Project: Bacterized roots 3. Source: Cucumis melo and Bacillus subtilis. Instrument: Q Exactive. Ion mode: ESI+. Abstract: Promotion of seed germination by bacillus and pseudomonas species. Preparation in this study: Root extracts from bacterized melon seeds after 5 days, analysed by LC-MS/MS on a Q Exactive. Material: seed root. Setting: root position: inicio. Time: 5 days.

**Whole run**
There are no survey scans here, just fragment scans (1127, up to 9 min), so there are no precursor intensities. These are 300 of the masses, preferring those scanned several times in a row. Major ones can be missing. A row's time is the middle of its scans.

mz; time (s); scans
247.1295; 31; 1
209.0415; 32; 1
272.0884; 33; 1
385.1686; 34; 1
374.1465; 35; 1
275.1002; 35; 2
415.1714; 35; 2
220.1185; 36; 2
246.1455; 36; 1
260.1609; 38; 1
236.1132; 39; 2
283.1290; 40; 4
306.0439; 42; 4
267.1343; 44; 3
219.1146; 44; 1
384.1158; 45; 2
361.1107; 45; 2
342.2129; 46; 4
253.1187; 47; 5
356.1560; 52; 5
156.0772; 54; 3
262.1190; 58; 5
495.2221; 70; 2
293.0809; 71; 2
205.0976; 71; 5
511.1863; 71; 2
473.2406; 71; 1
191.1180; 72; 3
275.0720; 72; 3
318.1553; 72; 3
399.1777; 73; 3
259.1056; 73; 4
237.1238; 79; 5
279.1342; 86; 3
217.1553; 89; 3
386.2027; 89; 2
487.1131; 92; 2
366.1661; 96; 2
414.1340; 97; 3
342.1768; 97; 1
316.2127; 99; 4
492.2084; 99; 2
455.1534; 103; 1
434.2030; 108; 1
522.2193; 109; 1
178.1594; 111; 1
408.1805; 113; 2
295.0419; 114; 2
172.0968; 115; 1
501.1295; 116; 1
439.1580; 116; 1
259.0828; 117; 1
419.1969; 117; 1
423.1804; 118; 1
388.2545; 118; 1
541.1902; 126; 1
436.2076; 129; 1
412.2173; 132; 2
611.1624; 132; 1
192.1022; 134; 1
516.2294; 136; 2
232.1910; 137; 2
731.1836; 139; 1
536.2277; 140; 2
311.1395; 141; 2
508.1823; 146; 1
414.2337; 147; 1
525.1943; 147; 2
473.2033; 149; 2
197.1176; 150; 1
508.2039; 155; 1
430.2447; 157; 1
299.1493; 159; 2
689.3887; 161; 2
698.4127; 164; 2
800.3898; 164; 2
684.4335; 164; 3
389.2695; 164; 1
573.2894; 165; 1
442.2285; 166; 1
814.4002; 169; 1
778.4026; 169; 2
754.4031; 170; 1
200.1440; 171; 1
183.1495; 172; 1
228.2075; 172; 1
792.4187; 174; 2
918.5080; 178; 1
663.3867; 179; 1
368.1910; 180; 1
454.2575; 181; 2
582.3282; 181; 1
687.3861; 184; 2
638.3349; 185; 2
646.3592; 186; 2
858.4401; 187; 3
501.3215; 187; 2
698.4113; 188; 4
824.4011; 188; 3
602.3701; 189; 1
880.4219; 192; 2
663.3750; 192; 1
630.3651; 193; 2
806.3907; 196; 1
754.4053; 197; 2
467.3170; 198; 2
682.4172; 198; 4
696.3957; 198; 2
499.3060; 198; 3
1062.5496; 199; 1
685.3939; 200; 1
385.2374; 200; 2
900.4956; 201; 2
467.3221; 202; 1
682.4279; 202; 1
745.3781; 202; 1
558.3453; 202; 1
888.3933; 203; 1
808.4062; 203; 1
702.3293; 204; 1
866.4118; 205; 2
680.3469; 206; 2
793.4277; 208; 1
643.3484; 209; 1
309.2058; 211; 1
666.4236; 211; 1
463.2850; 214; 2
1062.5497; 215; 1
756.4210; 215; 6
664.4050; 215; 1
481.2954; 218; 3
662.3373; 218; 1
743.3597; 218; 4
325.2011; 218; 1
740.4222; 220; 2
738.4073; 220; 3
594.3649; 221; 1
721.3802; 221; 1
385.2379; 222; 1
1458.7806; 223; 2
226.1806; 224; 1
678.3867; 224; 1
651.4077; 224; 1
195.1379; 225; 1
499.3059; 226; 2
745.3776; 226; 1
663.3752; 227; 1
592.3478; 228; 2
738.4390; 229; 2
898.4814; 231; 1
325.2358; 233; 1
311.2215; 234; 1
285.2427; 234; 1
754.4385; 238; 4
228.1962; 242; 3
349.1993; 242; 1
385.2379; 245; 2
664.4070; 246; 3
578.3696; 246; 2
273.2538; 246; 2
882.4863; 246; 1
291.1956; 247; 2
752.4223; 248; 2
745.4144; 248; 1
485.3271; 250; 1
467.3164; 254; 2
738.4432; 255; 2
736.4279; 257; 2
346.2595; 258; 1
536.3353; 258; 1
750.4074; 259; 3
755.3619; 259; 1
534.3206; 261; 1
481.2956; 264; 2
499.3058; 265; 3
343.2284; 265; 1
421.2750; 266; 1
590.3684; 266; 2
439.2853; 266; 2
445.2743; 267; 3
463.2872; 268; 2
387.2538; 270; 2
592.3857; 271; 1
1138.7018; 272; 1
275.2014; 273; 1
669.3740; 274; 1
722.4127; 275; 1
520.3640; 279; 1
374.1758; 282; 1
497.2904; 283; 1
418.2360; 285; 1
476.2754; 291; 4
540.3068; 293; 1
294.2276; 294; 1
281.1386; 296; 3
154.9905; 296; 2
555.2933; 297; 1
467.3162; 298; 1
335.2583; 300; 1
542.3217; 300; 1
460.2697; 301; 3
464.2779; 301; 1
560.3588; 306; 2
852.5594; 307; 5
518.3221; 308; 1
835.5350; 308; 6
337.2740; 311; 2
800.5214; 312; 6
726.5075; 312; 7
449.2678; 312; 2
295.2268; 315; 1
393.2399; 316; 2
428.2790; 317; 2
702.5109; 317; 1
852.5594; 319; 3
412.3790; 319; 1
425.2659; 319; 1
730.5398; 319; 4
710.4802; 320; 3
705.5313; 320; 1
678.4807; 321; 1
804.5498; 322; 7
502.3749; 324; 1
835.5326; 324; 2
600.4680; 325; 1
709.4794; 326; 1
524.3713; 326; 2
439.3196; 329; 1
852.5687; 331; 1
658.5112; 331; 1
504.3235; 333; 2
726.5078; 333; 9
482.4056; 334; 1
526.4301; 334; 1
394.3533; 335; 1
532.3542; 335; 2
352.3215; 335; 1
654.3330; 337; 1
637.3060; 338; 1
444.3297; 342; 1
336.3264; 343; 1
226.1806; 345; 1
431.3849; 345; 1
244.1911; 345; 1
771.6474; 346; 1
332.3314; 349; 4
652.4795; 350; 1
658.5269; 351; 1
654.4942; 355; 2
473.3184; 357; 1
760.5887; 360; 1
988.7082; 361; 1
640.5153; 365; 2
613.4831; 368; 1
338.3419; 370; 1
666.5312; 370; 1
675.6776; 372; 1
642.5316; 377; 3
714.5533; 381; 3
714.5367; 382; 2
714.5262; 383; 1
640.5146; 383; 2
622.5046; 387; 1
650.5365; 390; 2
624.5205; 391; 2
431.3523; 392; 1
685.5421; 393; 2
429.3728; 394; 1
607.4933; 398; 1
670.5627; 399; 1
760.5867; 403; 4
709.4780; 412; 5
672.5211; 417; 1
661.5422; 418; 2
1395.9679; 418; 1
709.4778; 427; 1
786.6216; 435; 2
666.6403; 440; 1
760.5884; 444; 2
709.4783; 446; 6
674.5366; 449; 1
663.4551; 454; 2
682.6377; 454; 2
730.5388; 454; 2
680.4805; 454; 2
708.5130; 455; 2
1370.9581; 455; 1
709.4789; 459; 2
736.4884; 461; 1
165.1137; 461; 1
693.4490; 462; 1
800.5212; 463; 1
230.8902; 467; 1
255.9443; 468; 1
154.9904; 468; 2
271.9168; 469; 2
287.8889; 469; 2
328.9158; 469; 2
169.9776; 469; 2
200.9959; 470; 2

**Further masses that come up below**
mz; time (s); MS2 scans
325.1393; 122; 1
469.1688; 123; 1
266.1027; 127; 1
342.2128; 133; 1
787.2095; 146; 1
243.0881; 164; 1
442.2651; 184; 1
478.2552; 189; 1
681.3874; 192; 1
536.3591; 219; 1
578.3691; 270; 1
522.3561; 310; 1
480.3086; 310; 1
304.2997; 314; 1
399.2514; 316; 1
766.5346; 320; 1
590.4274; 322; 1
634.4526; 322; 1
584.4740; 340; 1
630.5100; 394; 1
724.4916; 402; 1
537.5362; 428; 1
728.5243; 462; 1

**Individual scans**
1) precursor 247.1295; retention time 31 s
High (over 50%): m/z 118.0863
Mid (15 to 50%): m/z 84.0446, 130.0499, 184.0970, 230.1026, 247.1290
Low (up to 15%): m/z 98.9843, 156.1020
Likely gamma-glutamylvaline, CC(C)C(NC(=O)CCC(N)C(=O)O)C(=O)O (C10H18N2O5, [M+H]+). Likely class: Carboxylic acids and derivatives.
Ranked candidates for C10H18N2O5 [M+H]+:
  gamma-glutamylvaline, CC(C)C(NC(=O)CCC(N)C(=O)O)C(=O)O: 72%
  2-amino-5-[[(1S)-1-carboxybutyl]amino]-5-oxopentanoic acid, CCCC(NC(=O)CCC(N)C(=O)O)C(=O)O: 8%
  other: 20%
Peaks:
  247.1290 C10H19N2O5+ (precursor)
  230.1026 C10H16NO5+ loss of NH3
  184.0970 C9H14NO3+ loss of CH5NO2
  156.1020 C8H14NO2+ loss of C2H5NO3
  130.0499 C5H8NO3+ from *C(=O)CCC(N)C(=O)O
  118.0863 C5H12NO2+ from *NC(C(=O)O)C(C)C
  84.0446 C4H6NO+

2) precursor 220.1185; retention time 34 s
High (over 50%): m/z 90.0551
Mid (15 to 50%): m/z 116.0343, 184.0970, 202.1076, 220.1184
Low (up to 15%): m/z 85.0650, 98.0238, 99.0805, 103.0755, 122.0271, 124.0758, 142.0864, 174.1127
pantothenic acid, C9H17NO5, [M+H]+, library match (level 2). SMILES CC(C)(CO)C(O)C(=O)NCCC(=O)O. Compound class: Organooxygen compounds.
Peaks:
  220.1184 C9H18NO5+ (precursor)
  202.1076 C9H16NO4+ loss of H2O
  184.0970 C9H14NO3+ loss of 2 H2O
  174.1127 C8H16NO3+ loss of CH2O2
  142.0864 C7H12NO2+ loss of C2H6O3
  124.0758 C7H10NO+
  116.0343 C4H6NO3+ from *C(=O)NCCC(=O)O
  103.0755 C5H11O2+ from *C(O)C(C)(C)CO
  98.0238 C4H4NO2+
  90.0551 C3H8NO2+
  85.0650 C5H9O+

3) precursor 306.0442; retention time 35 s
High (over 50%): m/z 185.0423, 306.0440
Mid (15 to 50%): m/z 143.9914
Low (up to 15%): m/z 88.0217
Likely CN(C)C(=S)SC1OC(CO)C(O)C(O)C1O (C9H17NO5S2, [M+Na]+).
Ranked candidates for C9H17NO5S2 [M+Na]+:
  CN(C)C(=S)SC1OC(CO)C(O)C(O)C1O: 75%
  other: 25%
Peaks:
  306.0440 C9H17NNaO5S2+ (precursor)
  143.9914 C3H7NNaS2+
  88.0217 C3H6NS+

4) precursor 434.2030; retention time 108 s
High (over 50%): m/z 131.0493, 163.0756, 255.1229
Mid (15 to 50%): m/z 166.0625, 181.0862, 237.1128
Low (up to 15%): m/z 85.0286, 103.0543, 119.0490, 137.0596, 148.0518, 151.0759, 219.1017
Tentatively COc1cc(C=CCO)ccc1OC(CO)COC1OC(CO)C(O)C(O)C1O or a related isomer (C19H28O10, [M+NH4]+).
Ranked candidates for C19H28O10 [M+NH4]+:
  COc1cc(C=CCO)ccc1OC(CO)COC1OC(CO)C(O)C(O)C1O: 28%
  COc1cc(C=CCOC(CO)COC2OC(CO)C(O)C(O)C2O)ccc1O: 13%
  other: 59%
Peaks:
  255.1229 C13H19O5+
  237.1128 C13H17O4+
  219.1017 C13H15O3+
  181.0862 C10H13O3+
  166.0625 C9H10O3+•
  163.0756 C10H11O2+
  151.0759 C9H11O2+
  148.0518 C9H8O2+•
  137.0596 C8H9O2+
  131.0493 C9H7O+
  119.0490 C8H7O+
  103.0543 C8H7+
  85.0286 C4H5O2+

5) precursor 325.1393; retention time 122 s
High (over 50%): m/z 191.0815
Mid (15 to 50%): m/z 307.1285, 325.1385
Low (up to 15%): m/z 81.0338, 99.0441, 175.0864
Likely Quinoxalinedione + 2Methyl +, Cc1cc2[nH]c(=O)c(=O)n(CC(O)C(O)C(O)CO)c2cc1C (C15H20N2O6, [M+H]+).
Ranked candidates for C15H20N2O6 [M+H]+:
  Quinoxalinedione + 2Methyl +, Cc1cc2[nH]c(=O)c(=O)n(CC(O)C(O)C(O)CO)c2cc1C: 84%
  other: 16%
Peaks:
  325.1385 C15H21N2O6+ (precursor)
  307.1285 C15H19N2O5+ loss of H2O
  191.0815 C10H11N2O2+ from *n1c(=O)c(=O)[nH]c2cc(C)c(C)cc21
  175.0864 C10H11N2O+
  99.0441 C5H7O2+
  81.0338 C5H5O+

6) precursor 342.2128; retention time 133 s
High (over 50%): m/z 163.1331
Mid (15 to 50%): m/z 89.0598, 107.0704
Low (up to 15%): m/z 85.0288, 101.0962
Likely CCCCOCCOCCOC1OC(CO)C(O)C(O)C1O or a close isomer (C14H28O8, [M+NH4]+). Likely class: Organooxygen compounds.
Peaks:
  163.1331 C8H19O3+
  107.0704 C4H11O3+
  101.0962 C6H13O+
  89.0598 C4H9O2+
  85.0288 C4H5O2+

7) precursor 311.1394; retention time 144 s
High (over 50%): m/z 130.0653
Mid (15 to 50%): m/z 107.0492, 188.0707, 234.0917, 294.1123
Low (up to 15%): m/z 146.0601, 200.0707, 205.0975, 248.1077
Tentatively O=C(O)C(Cc1c[nH]c2ccccc12)NCc1ccc(O)cc1 or a related isomer (C18H18N2O3, [M+H]+).
Ranked candidates for C18H18N2O3 [M+H]+:
  O=C(O)C(Cc1c[nH]c2ccccc12)NCc1ccc(O)cc1: 31%
  other: 69%
Peaks:
  294.1123 C18H16NO3+ loss of NH3
  248.1077 C17H14NO+ loss of CH5NO2
  234.0917 C16H12NO+ loss of C2H7NO2
  205.0975 C11H13N2O2+
  200.0707 C12H10NO2+
  188.0707 C11H10NO2+
  146.0601 C9H8NO+
  130.0653 C9H8N+
  107.0492 C7H7O+

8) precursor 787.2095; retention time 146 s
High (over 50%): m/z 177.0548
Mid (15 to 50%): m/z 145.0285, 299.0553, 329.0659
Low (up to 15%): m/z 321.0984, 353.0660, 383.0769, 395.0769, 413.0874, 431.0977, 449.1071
[M+H]+ of C37H38O19: COc1cc(C=CC(=O)OCC2OC(OC3C(c4c(O)cc5oc(-c6ccc(O)c(O)c6)cc(=O)c5c4O)OC(CO)C(O)C3O)C(O)C(O)C2O)ccc1O, or an isomer much like it. Likely class: Flavonoids.
Ranked candidates for C37H38O19 [M+H]+:
  COc1cc(C=CC(=O)OCC2OC(OC3C(c4c(O)cc5oc(-c6ccc(O)c(O)c6)cc(=O)c5c4O)OC(CO)C(O)C3O)C(O)C(O)C2O)ccc1O: 19%
  7-O-(6-feruoylglucosyl)isoorientin, COc1cc(C=CC(=O)OCC2OC(Oc3cc4oc(-c5ccc(O)c(O)c5)cc(=O)c4c(O)c3C3OC(CO)C(O)C(O)C3O)C(O)C(O)C2O)ccc1O: 8%
  other: 73%
Peaks:
  449.1071 C21H21O11+
  431.0977 C21H19O10+
  413.0874 C21H17O9+
  395.0769 C21H15O8+
  383.0769 C20H15O8+
  353.0660 C19H13O7+
  329.0659 C17H13O7+
  321.0984 C16H17O7+
  299.0553 C16H11O6+
  177.0548 C10H9O3+
  145.0285 C9H5O2+

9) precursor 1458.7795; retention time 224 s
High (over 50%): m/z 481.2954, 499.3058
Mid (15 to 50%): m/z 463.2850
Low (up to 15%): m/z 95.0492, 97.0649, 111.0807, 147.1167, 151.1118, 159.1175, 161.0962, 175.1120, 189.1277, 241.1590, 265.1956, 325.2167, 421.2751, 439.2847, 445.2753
Tentatively Cucurbitacin B 2-O-beta-D-glucoside, CC(=O)OC(C)(C)C=CC(=O)C(C)(O)C1C(O)CC2(C)C3CC=C4C(CC(OC5OC(CO)C(O)C(O)C5O)C(=O)C4(C)C)C3(C)C(=O)CC12C or a related isomer (C38H56O13, [2M+NH4]+). Likely class: Steroids and steroid derivatives. This ion alone may not settle the call.
Peaks:
  499.3058 C30H43O6+
  481.2954 C30H41O5+
  463.2850 C30H39O4+
  445.2753 C30H37O3+
  439.2847 C28H39O4+
  421.2751 C28H37O3+
  325.2167 C22H29O2+
  265.1956 C20H25+
  241.1590 C17H21O+
  189.1277 C13H17O+
  175.1120 C12H15O+
  161.0962 C11H13O+
  159.1175 C12H15+
  151.1118 C10H15O+
  147.1167 C11H15+
  111.0807 C7H11O+
  97.0649 C6H9O+
  95.0492 C6H7O+

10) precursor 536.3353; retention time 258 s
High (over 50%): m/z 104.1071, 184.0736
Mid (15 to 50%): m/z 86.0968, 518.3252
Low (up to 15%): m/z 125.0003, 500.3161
Tentatively the lipid LPC 18:2;O (C26H50NO8P, [M+H]+).
Peaks:
  518.3252 C26H49NO7P+ loss of H2O
  500.3161 C26H47NO6P+ loss of 2 H2O
  184.0736 C5H15NO4P+
  125.0003 C2H6O4P+
  104.1071 C5H14NO+
  86.0968 C5H12N+

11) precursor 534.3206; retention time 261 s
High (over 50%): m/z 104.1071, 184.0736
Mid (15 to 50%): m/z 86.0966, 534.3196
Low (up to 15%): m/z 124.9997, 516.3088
Likely the lipid PC 18:2 (C26H48NO8P, [M+H]+).
Peaks:
  534.3196 C26H49NO8P+ (precursor)
  516.3088 C26H47NO7P+ loss of H2O
  184.0736 C5H15NO4P+
  124.9997 C2H6O4P+
  104.1071 C5H14NO+
  86.0966 C5H12N+

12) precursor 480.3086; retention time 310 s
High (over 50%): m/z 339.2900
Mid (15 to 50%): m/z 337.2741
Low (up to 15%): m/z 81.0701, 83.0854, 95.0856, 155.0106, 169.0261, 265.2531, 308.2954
Level 3: LPE 18:1 | C23H46NO7P | [M+H]+. The chain is known only by its carbons and double bonds.
Peaks:
  339.2900 C21H39O3+
  337.2741 C21H37O3+
  308.2954 C20H38NO+
  265.2531 C18H33O+
  169.0261 C4H10O5P+
  155.0106 C3H8O5P+
  95.0856 C7H11+
  83.0854 C6H11+
  81.0701 C6H9+

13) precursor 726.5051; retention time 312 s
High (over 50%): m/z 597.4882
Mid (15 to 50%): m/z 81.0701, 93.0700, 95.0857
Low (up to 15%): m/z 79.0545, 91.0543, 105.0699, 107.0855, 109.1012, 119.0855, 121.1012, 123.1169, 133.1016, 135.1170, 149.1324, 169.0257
Tentatively CCC=CCC=CCC=CCCCCCCCC(=O)OC(COC(=O)CCCCCCCC=CCC=CCCCCC)COP(=O)(O)OC or a related isomer (C40H69O8P, [M+NH4]+). Likely class: Glycerophospholipids.
Peaks:
  169.0257 C4H10O5P+
  149.1324 C11H17+
  135.1170 C10H15+
  133.1016 C10H13+
  123.1169 C9H15+
  121.1012 C9H13+
  119.0855 C9H11+
  109.1012 C8H13+
  107.0855 C8H11+
  105.0699 C8H9+
  95.0857 C7H11+
  93.0700 C7H9+
  91.0543 C7H7+
  81.0701 C6H9+
  79.0545 C6H7+

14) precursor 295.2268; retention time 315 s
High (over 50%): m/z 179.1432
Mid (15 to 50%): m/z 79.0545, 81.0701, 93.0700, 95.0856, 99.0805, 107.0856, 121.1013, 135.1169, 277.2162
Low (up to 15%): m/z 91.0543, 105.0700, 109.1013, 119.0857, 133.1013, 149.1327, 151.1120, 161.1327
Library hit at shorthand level: FA 18:3;O | C18H30O3 | [M+H]+. Only the carbons, unsaturation and extra oxygens of the chain are known. Compound class: fatty acid.
Peaks:
  277.2162 C18H29O2+ loss of H2O
  179.1432 C12H19O+
  161.1327 C12H17+
  151.1120 C10H15O+
  149.1327 C11H17+
  135.1169 C10H15+
  133.1013 C10H13+
  121.1013 C9H13+
  119.0857 C9H11+
  109.1013 C8H13+
  107.0856 C8H11+
  105.0700 C8H9+
  99.0805 C6H11O+
  95.0856 C7H11+
  93.0700 C7H9+
  91.0543 C7H7+
  81.0701 C6H9+
  79.0545 C6H7+

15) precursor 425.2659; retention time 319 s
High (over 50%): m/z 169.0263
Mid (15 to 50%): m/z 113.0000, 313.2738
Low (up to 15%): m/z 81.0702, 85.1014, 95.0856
Tentatively CCCCCCCCCCCCCCCC(=O)OCC(O)COP(=O)(O)OC or a related isomer (C20H41O7P, [M+H]+). Likely class: Glycerophospholipids.
Peaks:
  313.2738 C19H37O3+
  169.0263 C4H10O5P+
  113.0000 CH6O4P+
  95.0856 C7H11+
  85.1014 C6H13+
  81.0702 C6H9+

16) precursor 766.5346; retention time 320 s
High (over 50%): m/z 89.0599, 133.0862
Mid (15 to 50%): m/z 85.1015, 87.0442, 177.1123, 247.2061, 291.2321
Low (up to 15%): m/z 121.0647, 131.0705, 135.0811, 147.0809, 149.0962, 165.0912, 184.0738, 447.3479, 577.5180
Tentatively CCCCCCCCCc1ccc(OCCOCCOCCOCCOCCOCCOCCOCCOCCOCCOCCOCCO)cc1 or a related isomer (C39H72O13, [M+NH4]+).
Ranked candidates for C39H72O13 [M+NH4]+:
  CCCCCCCCCc1ccc(OCCOCCOCCOCCOCCOCCOCCOCCOCCOCCOCCOCCO)cc1: 33%
  CCCCCCC(C)(C)c1ccc(OCCOCCOCCOCCOCCOCCOCCOCCOCCOCCOCCOCCO)cc1: 4%
  other: 63%
Peaks:
  577.5180 C37H69O4+
  291.2321 C19H31O2+
  247.2061 C17H27O+
  177.1123 C8H17O4+
  165.0912 C10H13O2+
  149.0962 C10H13O+
  147.0809 C10H11O+
  135.0811 C9H11O+
  133.0862 C6H13O3+
  131.0705 C6H11O3+
  121.0647 C8H9O+
  89.0599 C4H9O2+
  87.0442 C4H7O2+
  85.1015 C6H13+

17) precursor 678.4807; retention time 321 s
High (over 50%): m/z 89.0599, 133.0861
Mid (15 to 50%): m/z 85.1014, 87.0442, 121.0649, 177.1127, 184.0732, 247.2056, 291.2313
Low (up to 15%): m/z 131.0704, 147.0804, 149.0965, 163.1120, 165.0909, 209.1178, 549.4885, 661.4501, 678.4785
Tentatively CCCCCCCCCc1ccc(OCCOCCOCCOCCOCCOCCOCCOCCOCCOCCO)cc1 or a related isomer (C35H64O11, [M+NH4]+). Likely class: Phenol ethers.
Ranked candidates for C35H64O11 [M+NH4]+:
  CCCCCCCCCc1ccc(OCCOCCOCCOCCOCCOCCOCCOCCOCCOCCO)cc1: 18%
  CCCCCCC(C)(C)c1ccc(OCCOCCOCCOCCOCCOCCOCCOCCOCCOCCO)cc1: 14%
  CC(C)CC(C)CC(C)c1ccc(OCCOCCOCCOCCOCCOCCOCCOCCOCCOCCO)cc1: 6%
  other: 62%
Peaks:
  678.4785 C35H68NO11+ (precursor)
  661.4501 C35H65O11+ loss of NH3
  291.2313 C19H31O2+
  247.2056 C17H27O+
  209.1178 C12H17O3+
  177.1127 C8H17O4+
  165.0909 C10H13O2+
  163.1120 C11H15O+
  149.0965 C10H13O+
  147.0804 C10H11O+
  133.0861 C6H13O3+
  131.0704 C6H11O3+
  121.0649 C8H9O+
  89.0599 C4H9O2+
  87.0442 C4H7O2+
  85.1014 C6H13+

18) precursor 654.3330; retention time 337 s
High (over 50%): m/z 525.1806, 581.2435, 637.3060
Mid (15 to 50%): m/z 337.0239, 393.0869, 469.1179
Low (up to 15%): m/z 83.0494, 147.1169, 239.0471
Tentatively CC(C)(C)c1ccc(OP2(=O)OCC3(CO2)COP(=O)(Oc2ccc(C(C)(C)C)cc2C(C)(C)C)OC3)c(C(C)(C)C)c1 (C33H50O8P2, [M+NH4]+). Likely class: Organic phosphoric acids and derivatives.
Ranked candidates for C33H50O8P2 [M+NH4]+:
  CC(C)(C)c1ccc(OP2(=O)OCC3(CO2)COP(=O)(Oc2ccc(C(C)(C)C)cc2C(C)(C)C)OC3)c(C(C)(C)C)c1: 66%
  other: 34%
Peaks:
  637.3060 C33H51O8P2+ loss of NH3
  581.2435 C29H43O8P2+ loss of C4H11N
  525.1806 C25H35O8P2+
  469.1179 C21H27O8P2+
  393.0869 C15H23O8P2+
  337.0239 C11H15O8P2+
  239.0471 C11H12O4P+
  147.1169 C11H15+
  83.0494 C5H7O+

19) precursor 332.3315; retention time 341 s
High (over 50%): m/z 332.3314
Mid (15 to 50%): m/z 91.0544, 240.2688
[M]+ of C23H42N: Benzyl-dimethyl-tetradecylammonium, CCCCCCCCCCCCCC[N+](C)(C)Cc1ccccc1, or an isomer much like it. Likely class: Benzene and substituted derivatives.
Peaks:
  332.3314 C23H42N+ (precursor)
  240.2688 C16H34N+ loss of C7H8
  91.0544 C7H7+

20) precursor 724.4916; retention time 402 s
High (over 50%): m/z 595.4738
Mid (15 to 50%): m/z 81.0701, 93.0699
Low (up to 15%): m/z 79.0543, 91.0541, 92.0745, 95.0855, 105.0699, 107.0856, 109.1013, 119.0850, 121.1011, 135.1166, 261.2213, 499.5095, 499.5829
Likely CCC=CCC=CCC=CCCCCCCCC(=O)OCC(COP(=O)(O)OC)OC(=O)CCCCCCCC=CCC=CCC=CCC or a close isomer (C40H67O8P, [M+NH4]+).
Peaks:
  595.4738 C39H63O4+
  499.5095 C32H67O3+
  261.2213 C18H29O+
  135.1166 C10H15+
  121.1011 C9H13+
  119.0850 C9H11+
  109.1013 C8H13+
  107.0856 C8H11+
  105.0699 C8H9+
  95.0855 C7H11+
  93.0699 C7H9+
  91.0541 C7H7+
  81.0701 C6H9+
  79.0543 C6H7+

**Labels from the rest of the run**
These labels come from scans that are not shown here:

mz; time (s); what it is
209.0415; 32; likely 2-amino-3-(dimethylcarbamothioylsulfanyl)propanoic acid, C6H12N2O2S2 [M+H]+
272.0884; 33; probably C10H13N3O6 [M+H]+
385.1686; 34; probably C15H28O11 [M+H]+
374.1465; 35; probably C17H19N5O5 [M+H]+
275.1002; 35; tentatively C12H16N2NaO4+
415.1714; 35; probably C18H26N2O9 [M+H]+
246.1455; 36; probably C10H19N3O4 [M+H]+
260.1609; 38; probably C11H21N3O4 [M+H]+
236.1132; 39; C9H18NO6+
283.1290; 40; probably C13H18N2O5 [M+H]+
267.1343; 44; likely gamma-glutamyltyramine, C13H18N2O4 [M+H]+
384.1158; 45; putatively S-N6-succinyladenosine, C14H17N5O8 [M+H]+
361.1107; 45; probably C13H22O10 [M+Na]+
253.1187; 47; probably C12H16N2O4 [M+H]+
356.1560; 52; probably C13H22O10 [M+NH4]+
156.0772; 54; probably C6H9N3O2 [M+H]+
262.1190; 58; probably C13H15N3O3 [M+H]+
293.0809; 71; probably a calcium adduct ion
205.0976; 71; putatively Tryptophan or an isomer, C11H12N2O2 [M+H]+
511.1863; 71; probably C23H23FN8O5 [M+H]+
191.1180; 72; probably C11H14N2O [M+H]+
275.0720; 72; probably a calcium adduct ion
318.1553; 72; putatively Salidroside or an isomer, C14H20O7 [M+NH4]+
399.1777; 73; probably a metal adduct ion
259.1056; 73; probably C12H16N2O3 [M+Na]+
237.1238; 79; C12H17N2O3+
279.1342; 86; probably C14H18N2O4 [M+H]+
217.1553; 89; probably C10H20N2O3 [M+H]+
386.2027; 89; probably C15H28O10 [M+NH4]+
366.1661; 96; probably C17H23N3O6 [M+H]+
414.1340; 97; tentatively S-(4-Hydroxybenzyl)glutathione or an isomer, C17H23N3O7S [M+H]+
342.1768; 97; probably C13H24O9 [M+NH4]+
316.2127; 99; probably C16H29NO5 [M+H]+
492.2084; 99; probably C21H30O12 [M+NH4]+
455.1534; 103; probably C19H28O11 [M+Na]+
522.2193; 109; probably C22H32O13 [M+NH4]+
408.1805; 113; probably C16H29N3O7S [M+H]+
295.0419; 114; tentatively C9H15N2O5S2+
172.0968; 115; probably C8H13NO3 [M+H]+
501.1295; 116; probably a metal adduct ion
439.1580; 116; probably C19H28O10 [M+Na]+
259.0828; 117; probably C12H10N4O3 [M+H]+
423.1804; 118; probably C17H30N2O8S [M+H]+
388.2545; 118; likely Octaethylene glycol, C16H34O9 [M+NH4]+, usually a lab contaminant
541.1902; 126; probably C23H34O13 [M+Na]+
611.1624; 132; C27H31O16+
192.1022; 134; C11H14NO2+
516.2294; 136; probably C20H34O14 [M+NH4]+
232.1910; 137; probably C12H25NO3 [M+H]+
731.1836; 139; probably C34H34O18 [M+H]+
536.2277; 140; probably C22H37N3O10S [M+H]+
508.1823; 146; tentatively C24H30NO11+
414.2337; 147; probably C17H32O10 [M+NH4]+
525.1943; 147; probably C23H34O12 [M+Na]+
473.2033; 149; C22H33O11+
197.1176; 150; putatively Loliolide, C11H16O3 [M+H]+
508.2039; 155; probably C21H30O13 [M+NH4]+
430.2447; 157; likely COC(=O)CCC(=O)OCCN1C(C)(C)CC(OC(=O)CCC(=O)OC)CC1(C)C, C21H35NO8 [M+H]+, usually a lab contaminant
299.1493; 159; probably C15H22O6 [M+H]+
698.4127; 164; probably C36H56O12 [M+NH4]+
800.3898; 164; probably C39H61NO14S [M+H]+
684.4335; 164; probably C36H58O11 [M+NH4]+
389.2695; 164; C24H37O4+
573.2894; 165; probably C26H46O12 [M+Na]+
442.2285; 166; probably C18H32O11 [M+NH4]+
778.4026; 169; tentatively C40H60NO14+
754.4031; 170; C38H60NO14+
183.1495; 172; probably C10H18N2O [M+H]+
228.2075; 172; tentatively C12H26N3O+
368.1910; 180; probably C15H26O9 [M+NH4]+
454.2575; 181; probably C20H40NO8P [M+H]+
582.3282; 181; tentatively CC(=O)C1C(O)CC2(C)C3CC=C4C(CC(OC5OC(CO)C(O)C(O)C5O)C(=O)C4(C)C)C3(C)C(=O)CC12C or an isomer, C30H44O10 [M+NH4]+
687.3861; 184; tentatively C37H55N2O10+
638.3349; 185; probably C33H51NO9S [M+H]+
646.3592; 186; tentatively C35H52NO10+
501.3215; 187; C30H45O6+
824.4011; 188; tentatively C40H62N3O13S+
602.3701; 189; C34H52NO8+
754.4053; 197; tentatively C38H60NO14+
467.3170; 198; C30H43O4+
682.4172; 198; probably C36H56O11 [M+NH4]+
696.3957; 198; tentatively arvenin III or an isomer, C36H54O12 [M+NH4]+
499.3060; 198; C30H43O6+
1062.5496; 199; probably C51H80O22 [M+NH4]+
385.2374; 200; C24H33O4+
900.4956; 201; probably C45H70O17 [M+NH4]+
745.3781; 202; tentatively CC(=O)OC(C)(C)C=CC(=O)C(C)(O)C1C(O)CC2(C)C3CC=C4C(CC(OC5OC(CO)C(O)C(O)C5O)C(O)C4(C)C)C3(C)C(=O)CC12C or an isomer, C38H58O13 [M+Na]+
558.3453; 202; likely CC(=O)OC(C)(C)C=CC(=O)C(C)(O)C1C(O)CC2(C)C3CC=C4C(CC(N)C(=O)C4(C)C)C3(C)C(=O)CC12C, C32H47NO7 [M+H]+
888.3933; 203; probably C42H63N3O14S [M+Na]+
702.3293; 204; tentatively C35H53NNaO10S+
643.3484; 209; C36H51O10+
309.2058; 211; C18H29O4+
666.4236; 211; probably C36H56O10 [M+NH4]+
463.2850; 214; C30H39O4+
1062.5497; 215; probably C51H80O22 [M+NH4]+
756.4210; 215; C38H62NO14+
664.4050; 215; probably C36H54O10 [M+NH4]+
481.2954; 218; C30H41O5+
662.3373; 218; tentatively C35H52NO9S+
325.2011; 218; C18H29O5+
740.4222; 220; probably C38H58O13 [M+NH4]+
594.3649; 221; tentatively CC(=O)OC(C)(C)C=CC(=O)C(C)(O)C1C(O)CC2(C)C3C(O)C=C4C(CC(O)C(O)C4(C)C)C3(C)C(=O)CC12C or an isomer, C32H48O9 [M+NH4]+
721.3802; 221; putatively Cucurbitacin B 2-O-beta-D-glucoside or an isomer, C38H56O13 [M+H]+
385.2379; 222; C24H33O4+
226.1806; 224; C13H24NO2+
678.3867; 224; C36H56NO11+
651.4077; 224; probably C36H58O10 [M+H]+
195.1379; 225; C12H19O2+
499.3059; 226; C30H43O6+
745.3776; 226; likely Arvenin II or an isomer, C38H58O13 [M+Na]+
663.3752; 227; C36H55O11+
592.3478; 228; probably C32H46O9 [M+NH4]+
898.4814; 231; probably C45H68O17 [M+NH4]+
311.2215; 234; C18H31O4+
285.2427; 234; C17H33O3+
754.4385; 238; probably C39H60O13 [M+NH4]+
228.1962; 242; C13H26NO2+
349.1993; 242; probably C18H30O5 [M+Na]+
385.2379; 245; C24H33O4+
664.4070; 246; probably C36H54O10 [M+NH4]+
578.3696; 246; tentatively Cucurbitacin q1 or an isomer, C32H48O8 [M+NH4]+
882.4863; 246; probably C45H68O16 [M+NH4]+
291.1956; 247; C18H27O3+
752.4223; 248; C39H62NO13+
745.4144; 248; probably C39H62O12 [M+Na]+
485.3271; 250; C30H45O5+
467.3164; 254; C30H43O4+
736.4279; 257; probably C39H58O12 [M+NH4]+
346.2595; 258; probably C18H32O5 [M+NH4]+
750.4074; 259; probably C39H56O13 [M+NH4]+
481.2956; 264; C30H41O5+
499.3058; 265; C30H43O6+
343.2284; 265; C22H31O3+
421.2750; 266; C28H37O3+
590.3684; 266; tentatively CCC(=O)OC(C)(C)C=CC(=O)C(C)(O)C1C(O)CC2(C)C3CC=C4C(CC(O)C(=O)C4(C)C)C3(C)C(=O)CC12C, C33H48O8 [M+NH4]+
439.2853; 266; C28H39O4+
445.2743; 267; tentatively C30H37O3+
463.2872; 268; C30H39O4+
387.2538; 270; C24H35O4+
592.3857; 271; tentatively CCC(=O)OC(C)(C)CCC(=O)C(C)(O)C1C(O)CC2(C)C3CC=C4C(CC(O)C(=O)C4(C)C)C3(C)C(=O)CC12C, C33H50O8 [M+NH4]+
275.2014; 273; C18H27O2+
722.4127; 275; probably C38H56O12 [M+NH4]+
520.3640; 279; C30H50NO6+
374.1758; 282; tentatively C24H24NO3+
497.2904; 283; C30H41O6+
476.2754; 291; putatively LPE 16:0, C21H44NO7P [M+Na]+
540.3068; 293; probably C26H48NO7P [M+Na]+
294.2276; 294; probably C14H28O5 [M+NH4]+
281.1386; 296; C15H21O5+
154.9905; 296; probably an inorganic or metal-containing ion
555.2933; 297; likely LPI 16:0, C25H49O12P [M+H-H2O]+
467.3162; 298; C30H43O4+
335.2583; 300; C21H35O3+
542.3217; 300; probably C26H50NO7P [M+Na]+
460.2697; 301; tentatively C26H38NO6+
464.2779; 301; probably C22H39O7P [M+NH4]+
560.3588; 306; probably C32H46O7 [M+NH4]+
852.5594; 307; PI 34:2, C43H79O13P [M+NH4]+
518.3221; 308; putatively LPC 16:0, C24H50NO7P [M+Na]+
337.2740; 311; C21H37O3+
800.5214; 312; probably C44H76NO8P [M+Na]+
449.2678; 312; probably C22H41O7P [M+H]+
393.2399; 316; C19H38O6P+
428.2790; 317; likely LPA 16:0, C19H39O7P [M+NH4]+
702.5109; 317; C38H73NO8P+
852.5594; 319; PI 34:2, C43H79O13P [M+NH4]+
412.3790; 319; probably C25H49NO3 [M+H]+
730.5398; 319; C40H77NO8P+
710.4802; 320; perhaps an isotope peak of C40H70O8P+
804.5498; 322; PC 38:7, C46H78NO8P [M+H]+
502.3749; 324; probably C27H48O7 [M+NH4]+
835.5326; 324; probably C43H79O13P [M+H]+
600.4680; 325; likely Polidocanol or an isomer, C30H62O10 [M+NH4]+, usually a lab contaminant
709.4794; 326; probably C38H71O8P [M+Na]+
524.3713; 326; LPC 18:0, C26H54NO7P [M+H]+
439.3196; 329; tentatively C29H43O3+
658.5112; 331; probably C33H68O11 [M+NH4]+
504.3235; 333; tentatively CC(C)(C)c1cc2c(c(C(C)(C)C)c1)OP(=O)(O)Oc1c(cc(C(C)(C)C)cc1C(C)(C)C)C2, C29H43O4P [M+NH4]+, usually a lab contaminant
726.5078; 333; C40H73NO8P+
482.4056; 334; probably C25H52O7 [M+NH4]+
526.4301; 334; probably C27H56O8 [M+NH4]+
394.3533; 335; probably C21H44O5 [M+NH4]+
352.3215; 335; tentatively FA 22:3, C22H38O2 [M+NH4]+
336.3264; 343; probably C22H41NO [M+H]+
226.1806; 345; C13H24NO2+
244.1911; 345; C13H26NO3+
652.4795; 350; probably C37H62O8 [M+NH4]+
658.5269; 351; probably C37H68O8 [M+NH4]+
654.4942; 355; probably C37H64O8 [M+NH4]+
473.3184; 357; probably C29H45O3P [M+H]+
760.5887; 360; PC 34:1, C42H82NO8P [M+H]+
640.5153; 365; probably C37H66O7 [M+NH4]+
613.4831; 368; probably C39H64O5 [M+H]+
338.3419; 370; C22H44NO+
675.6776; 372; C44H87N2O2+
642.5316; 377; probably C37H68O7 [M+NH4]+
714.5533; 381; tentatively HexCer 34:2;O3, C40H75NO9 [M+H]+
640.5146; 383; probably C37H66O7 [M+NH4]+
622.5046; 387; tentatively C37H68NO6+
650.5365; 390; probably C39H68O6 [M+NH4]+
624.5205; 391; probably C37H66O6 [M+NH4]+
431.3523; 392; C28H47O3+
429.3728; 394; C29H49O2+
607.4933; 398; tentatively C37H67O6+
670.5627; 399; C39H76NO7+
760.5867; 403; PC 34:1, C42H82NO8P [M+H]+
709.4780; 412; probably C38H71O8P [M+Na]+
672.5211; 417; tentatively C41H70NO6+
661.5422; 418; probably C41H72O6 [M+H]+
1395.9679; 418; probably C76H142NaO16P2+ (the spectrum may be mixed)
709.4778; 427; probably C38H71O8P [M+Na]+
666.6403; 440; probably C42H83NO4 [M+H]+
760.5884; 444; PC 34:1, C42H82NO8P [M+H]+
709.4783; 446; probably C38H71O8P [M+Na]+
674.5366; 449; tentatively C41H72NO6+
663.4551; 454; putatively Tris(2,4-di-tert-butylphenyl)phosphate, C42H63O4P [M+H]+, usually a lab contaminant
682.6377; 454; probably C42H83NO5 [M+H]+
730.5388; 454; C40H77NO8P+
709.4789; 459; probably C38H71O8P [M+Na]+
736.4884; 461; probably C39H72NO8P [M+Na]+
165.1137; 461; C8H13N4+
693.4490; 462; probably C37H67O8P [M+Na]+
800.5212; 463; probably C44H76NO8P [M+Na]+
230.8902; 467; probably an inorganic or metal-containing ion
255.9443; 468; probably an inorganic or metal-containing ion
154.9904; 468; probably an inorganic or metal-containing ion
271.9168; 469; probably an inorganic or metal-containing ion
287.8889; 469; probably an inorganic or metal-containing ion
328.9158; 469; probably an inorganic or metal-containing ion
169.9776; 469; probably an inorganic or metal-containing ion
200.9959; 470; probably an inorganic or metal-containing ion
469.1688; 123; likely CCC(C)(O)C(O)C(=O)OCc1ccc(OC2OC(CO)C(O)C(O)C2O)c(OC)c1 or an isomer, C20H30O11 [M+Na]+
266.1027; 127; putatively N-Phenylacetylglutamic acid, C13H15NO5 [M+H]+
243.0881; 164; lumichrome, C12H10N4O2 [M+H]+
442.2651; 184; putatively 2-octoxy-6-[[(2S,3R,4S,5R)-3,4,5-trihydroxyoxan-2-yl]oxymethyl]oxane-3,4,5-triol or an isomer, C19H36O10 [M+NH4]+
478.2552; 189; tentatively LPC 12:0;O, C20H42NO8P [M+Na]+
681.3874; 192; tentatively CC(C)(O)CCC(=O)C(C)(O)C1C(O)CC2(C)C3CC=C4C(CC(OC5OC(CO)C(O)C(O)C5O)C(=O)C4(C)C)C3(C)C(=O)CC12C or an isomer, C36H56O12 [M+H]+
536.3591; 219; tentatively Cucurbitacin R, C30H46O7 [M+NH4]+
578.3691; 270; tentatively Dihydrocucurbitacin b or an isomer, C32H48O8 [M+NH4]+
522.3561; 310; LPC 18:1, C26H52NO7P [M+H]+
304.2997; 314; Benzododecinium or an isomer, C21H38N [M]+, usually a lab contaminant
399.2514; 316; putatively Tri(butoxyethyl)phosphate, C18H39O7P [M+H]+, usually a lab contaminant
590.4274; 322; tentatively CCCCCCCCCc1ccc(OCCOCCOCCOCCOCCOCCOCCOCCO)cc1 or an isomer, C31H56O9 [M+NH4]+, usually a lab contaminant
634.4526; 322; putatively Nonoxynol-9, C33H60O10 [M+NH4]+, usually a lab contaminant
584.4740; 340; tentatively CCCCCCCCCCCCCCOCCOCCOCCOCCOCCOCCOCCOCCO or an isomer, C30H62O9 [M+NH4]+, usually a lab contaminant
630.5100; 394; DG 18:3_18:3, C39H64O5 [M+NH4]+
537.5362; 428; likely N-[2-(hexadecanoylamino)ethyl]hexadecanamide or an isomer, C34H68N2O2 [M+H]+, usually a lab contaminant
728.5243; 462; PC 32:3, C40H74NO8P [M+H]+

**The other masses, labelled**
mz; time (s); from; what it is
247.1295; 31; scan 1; likely gamma-glutamylvaline, C10H18N2O5 [M+H]+
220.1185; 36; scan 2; putatively pantothenic acid, C9H17NO5 [M+H]+
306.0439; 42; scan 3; likely CN(C)C(=S)SC1OC(CO)C(O)C(O)C1O, C9H17NO5S2 [M+Na]+
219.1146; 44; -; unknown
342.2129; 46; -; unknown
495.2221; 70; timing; probably [2M+Na]+ of the molecule that gives 259.1056 (C12H16N2O3)
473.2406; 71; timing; probably [2M+H]+ of the molecule that gives 259.1056 (C12H16N2O3)
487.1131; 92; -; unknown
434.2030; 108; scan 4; tentatively COc1cc(C=CCO)ccc1OC(CO)COC1OC(CO)C(O)C(O)C1O or an isomer, C19H28O10 [M+NH4]+
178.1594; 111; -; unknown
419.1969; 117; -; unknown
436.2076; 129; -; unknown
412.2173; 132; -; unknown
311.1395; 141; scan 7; tentatively O=C(O)C(Cc1c[nH]c2ccccc12)NCc1ccc(O)cc1 or an isomer, C18H18N2O3 [M+H]+
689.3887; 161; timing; probably [M+Na]+ of the molecule that gives 684.4335 (C36H58O11)
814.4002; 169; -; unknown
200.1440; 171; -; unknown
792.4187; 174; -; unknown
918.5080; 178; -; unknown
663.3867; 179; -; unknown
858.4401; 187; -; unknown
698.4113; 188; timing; probably [M+NH4]+ of the molecule that gives 681.3874 (C36H56O12)
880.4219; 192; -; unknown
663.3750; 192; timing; probably [M+H-H2O]+ of the molecule that gives 681.3874 (C36H56O12)
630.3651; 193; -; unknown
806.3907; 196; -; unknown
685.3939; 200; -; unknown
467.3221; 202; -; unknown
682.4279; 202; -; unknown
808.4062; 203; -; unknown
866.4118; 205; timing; probably [M+H]+ of the molecule that gives 888.3933 (C42H63N3O14S)
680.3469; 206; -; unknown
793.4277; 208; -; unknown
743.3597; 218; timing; probably [M+Na]+ of the molecule that gives 721.3802 (putatively Cucurbitacin B 2-O-beta-D-glucoside or an isomer)
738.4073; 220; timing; probably [M+NH4]+ of the molecule that gives 721.3802 (putatively Cucurbitacin B 2-O-beta-D-glucoside or an isomer)
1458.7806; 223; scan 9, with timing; probably [2M+NH4]+ of the molecule that gives 721.3802 (putatively Cucurbitacin B 2-O-beta-D-glucoside or an isomer)
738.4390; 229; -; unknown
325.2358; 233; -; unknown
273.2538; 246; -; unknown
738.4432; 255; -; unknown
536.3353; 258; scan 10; tentatively LPC 18:2;O, C26H50NO8P [M+H]+
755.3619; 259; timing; probably [M+Na]+ of the molecule that gives 750.4074 (C39H56O13)
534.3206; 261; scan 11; likely PC 18:2, C26H48NO8P [M+H]+
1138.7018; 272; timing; probably [2M+NH4]+ of the molecule that gives 578.3691 (tentatively Dihydrocucurbitacin b or an isomer)
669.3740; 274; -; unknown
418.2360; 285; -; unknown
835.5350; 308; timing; probably [M+H]+ of the molecule that gives 852.5594 (PI 34:2)
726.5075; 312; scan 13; tentatively CCC=CCC=CCC=CCCCCCCCC(=O)OC(COC(=O)CCCCCCCC=CCC=CCCCCC)COP(=O)(O)OC or an isomer, C40H69O8P [M+NH4]+
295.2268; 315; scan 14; putatively FA 18:3;O, C18H30O3 [M+H]+
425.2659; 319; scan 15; tentatively CCCCCCCCCCCCCCCC(=O)OCC(O)COP(=O)(O)OC or an isomer, C20H41O7P [M+H]+
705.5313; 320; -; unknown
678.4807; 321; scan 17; tentatively CCCCCCCCCc1ccc(OCCOCCOCCOCCOCCOCCOCCOCCOCCOCCO)cc1 or an isomer, C35H64O11 [M+NH4]+, usually a lab contaminant
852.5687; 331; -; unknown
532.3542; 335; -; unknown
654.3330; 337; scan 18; tentatively CC(C)(C)c1ccc(OP2(=O)OCC3(CO2)COP(=O)(Oc2ccc(C(C)(C)C)cc2C(C)(C)C)OC3)c(C(C)(C)C)c1, C33H50O8P2 [M+NH4]+, usually a lab contaminant
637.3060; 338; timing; probably [M+H]+ of the molecule that gives 654.3330 (C33H50O8P2), usually a lab contaminant
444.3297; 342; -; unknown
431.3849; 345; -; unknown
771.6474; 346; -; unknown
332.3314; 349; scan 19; Benzyl-dimethyl-tetradecylammonium or an isomer, C23H42N [M]+, usually a lab contaminant
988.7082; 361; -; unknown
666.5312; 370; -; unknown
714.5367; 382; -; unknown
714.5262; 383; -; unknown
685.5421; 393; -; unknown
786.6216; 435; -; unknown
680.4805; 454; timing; probably [M+NH4]+ of the molecule that gives 663.4551 (putatively Tris(2,4-di-tert-butylphenyl)phosphate), usually a lab contaminant
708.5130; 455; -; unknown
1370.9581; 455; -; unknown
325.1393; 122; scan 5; likely Quinoxalinedione + 2Methyl +, C15H20N2O6 [M+H]+
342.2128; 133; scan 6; likely CCCCOCCOCCOC1OC(CO)C(O)C(O)C1O or an isomer, C14H28O8 [M+NH4]+, usually a lab contaminant
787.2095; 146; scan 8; COc1cc(C=CC(=O)OCC2OC(OC3C(c4c(O)cc5oc(-c6ccc(O)c(O)c6)cc(=O)c5c4O)OC(CO)C(O)C3O)C(O)C(O)C2O)ccc1O or an isomer, C37H38O19 [M+H]+
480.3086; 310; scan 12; LPE 18:1, C23H46NO7P [M+H]+
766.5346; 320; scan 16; tentatively CCCCCCCCCc1ccc(OCCOCCOCCOCCOCCOCCOCCOCCOCCOCCOCCOCCO)cc1 or an isomer, C39H72O13 [M+NH4]+, usually a lab contaminant
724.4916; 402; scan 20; likely CCC=CCC=CCC=CCCCCCCCC(=O)OCC(COP(=O)(O)OC)OC(=O)CCCCCCCC=CCC=CCC=CCC or an isomer, C40H67O8P [M+NH4]+

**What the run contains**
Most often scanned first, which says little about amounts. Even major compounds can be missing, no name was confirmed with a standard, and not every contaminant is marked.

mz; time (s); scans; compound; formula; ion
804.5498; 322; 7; PC 38:7; C46H78NO8P; [M+H]+
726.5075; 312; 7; tentatively CCC=CCC=CCC=CCCCCCCCC(=O)OC(COC(=O)CCCCCCCC=CCC=CCCCCC)COP(=O)(O)OC or an isomer; C40H69O8P; [M+NH4]+
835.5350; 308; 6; PI 34:2; C43H79O13P; probably [M+H]+
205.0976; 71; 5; putatively Tryptophan or an isomer; C11H12N2O2; [M+H]+
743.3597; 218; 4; putatively Cucurbitacin B 2-O-beta-D-glucoside or an isomer; C38H56O13; probably [M+Na]+
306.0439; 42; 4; likely CN(C)C(=S)SC1OC(CO)C(O)C(O)C1O; C9H17NO5S2; [M+Na]+
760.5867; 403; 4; PC 34:1; C42H82NO8P; [M+H]+
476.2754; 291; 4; putatively LPE 16:0; C21H44NO7P; [M+Na]+
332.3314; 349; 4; Benzyl-dimethyl-tetradecylammonium or an isomer, usually a lab contaminant; C23H42N; [M]+
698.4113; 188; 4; tentatively CC(C)(O)CCC(=O)C(C)(O)C1C(O)CC2(C)C3CC=C4C(CC(OC5OC(CO)C(O)C(O)C5O)C(=O)C4(C)C)C3(C)C(=O)CC12C or an isomer; C36H56O12; probably [M+NH4]+
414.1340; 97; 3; tentatively S-(4-Hydroxybenzyl)glutathione or an isomer; C17H23N3O7S; [M+H]+
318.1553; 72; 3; putatively Salidroside or an isomer; C14H20O7; [M+NH4]+
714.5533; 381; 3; tentatively HexCer 34:2;O3; C40H75NO9; [M+H]+
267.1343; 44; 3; likely gamma-glutamyltyramine; C13H18N2O4; [M+H]+
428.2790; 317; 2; likely LPA 16:0; C19H39O7P; [M+NH4]+
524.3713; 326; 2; LPC 18:0; C26H54NO7P; [M+H]+
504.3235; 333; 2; tentatively CC(C)(C)c1cc2c(c(C(C)(C)C)c1)OP(=O)(O)Oc1c(cc(C(C)(C)C)cc1C(C)(C)C)C2, usually a lab contaminant; C29H43O4P; [M+NH4]+
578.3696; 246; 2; tentatively Cucurbitacin q1 or an isomer; C32H48O8; [M+NH4]+
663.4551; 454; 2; putatively Tris(2,4-di-tert-butylphenyl)phosphate, usually a lab contaminant; C42H63O4P; [M+H]+
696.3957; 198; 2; tentatively arvenin III or an isomer; C36H54O12; [M+NH4]+
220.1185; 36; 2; putatively pantothenic acid; C9H17NO5; [M+H]+
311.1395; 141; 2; tentatively O=C(O)C(Cc1c[nH]c2ccccc12)NCc1ccc(O)cc1 or an isomer; C18H18N2O3; [M+H]+
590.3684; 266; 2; tentatively CCC(=O)OC(C)(C)C=CC(=O)C(C)(O)C1C(O)CC2(C)C3CC=C4C(CC(O)C(=O)C4(C)C)C3(C)C(=O)CC12C; C33H48O8; [M+NH4]+
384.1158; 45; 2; putatively S-N6-succinyladenosine; C14H17N5O8; [M+H]+
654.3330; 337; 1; tentatively CC(C)(C)c1ccc(OP2(=O)OCC3(CO2)COP(=O)(Oc2ccc(C(C)(C)C)cc2C(C)(C)C)OC3)c(C(C)(C)C)c1, usually a lab contaminant; C33H50O8P2; [M+NH4]+
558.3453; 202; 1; likely CC(=O)OC(C)(C)C=CC(=O)C(C)(O)C1C(O)CC2(C)C3CC=C4C(CC(N)C(=O)C4(C)C)C3(C)C(=O)CC12C; C32H47NO7; [M+H]+
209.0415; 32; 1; likely 2-amino-3-(dimethylcarbamothioylsulfanyl)propanoic acid; C6H12N2O2S2; [M+H]+
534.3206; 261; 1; likely PC 18:2; C26H48NO8P; [M+H]+
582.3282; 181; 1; tentatively CC(=O)C1C(O)CC2(C)C3CC=C4C(CC(OC5OC(CO)C(O)C(O)C5O)C(=O)C4(C)C)C3(C)C(=O)CC12C or an isomer; C30H44O10; [M+NH4]+
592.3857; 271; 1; tentatively CCC(=O)OC(C)(C)CCC(=O)C(C)(O)C1C(O)CC2(C)C3CC=C4C(CC(O)C(=O)C4(C)C)C3(C)C(=O)CC12C; C33H50O8; [M+NH4]+
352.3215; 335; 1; tentatively FA 22:3; C22H38O2; [M+NH4]+
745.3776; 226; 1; likely Arvenin II or an isomer; C38H58O13; [M+Na]+
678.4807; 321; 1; tentatively CCCCCCCCCc1ccc(OCCOCCOCCOCCOCCOCCOCCOCCOCCOCCO)cc1 or an isomer, usually a lab contaminant; C35H64O11; [M+NH4]+
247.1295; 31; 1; likely gamma-glutamylvaline; C10H18N2O5; [M+H]+
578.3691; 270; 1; tentatively Dihydrocucurbitacin b or an isomer; C32H48O8; [M+NH4]+
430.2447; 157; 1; likely COC(=O)CCC(=O)OCCN1C(C)(C)CC(OC(=O)CCC(=O)OC)CC1(C)C, usually a lab contaminant; C21H35NO8; [M+H]+
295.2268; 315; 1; putatively FA 18:3;O; C18H30O3; [M+H]+
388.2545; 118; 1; likely Octaethylene glycol, usually a lab contaminant; C16H34O9; [M+NH4]+
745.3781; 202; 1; tentatively CC(=O)OC(C)(C)C=CC(=O)C(C)(O)C1C(O)CC2(C)C3CC=C4C(CC(OC5OC(CO)C(O)C(O)C5O)C(O)C4(C)C)C3(C)C(=O)CC12C or an isomer; C38H58O13; [M+Na]+
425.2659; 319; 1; tentatively CCCCCCCCCCCCCCCC(=O)OCC(O)COP(=O)(O)OC or an isomer; C20H41O7P; [M+H]+
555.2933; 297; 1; likely LPI 16:0; C25H49O12P; [M+H-H2O]+
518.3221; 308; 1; putatively LPC 16:0; C24H50NO7P; [M+Na]+
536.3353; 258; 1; tentatively LPC 18:2;O; C26H50NO8P; [M+H]+
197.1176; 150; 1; putatively Loliolide; C11H16O3; [M+H]+
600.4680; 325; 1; likely Polidocanol or an isomer, usually a lab contaminant; C30H62O10; [M+NH4]+
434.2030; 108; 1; tentatively COc1cc(C=CCO)ccc1OC(CO)COC1OC(CO)C(O)C(O)C1O or an isomer; C19H28O10; [M+NH4]+
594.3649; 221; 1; tentatively CC(=O)OC(C)(C)C=CC(=O)C(C)(O)C1C(O)CC2(C)C3C(O)C=C4C(CC(O)C(O)C4(C)C)C3(C)C(=O)CC12C or an isomer; C32H48O9; [M+NH4]+
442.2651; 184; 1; putatively 2-octoxy-6-[[(2S,3R,4S,5R)-3,4,5-trihydroxyoxan-2-yl]oxymethyl]oxane-3,4,5-triol or an isomer; C19H36O10; [M+NH4]+
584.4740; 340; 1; tentatively CCCCCCCCCCCCCCOCCOCCOCCOCCOCCOCCOCCOCCO or an isomer, usually a lab contaminant; C30H62O9; [M+NH4]+
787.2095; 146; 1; COc1cc(C=CC(=O)OCC2OC(OC3C(c4c(O)cc5oc(-c6ccc(O)c(O)c6)cc(=O)c5c4O)OC(CO)C(O)C3O)C(O)C(O)C2O)ccc1O or an isomer; C37H38O19; [M+H]+
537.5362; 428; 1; likely N-[2-(hexadecanoylamino)ethyl]hexadecanamide or an isomer, usually a lab contaminant; C34H68N2O2; [M+H]+
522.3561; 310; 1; LPC 18:1; C26H52NO7P; [M+H]+
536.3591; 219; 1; tentatively Cucurbitacin R; C30H46O7; [M+NH4]+
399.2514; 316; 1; putatively Tri(butoxyethyl)phosphate, usually a lab contaminant; C18H39O7P; [M+H]+
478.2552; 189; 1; tentatively LPC 12:0;O; C20H42NO8P; [M+Na]+
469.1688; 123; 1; likely CCC(C)(O)C(O)C(=O)OCc1ccc(OC2OC(CO)C(O)C(O)C2O)c(OC)c1 or an isomer; C20H30O11; [M+Na]+
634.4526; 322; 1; putatively Nonoxynol-9, usually a lab contaminant; C33H60O10; [M+NH4]+
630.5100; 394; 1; DG 18:3_18:3; C39H64O5; [M+NH4]+
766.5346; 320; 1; tentatively CCCCCCCCCc1ccc(OCCOCCOCCOCCOCCOCCOCCOCCOCCOCCOCCOCCO)cc1 or an isomer, usually a lab contaminant; C39H72O13; [M+NH4]+
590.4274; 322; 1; tentatively CCCCCCCCCc1ccc(OCCOCCOCCOCCOCCOCCOCCOCCO)cc1 or an isomer, usually a lab contaminant; C31H56O9; [M+NH4]+
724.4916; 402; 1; likely CCC=CCC=CCC=CCCCCCCCC(=O)OCC(COP(=O)(O)OC)OC(=O)CCCCCCCC=CCC=CCC=CCC or an isomer; C40H67O8P; [M+NH4]+
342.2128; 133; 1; likely CCCCOCCOCCOC1OC(CO)C(O)C(O)C1O or an isomer, usually a lab contaminant; C14H28O8; [M+NH4]+
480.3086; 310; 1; LPE 18:1; C23H46NO7P; [M+H]+
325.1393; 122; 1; likely Quinoxalinedione + 2Methyl +; C15H20N2O6; [M+H]+
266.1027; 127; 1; putatively N-Phenylacetylglutamic acid; C13H15NO5; [M+H]+
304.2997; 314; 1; Benzododecinium or an isomer, usually a lab contaminant; C21H38N; [M]+
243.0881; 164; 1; lumichrome; C12H10N4O2; [M+H]+
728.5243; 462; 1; PC 32:3; C40H74NO8P; [M+H]+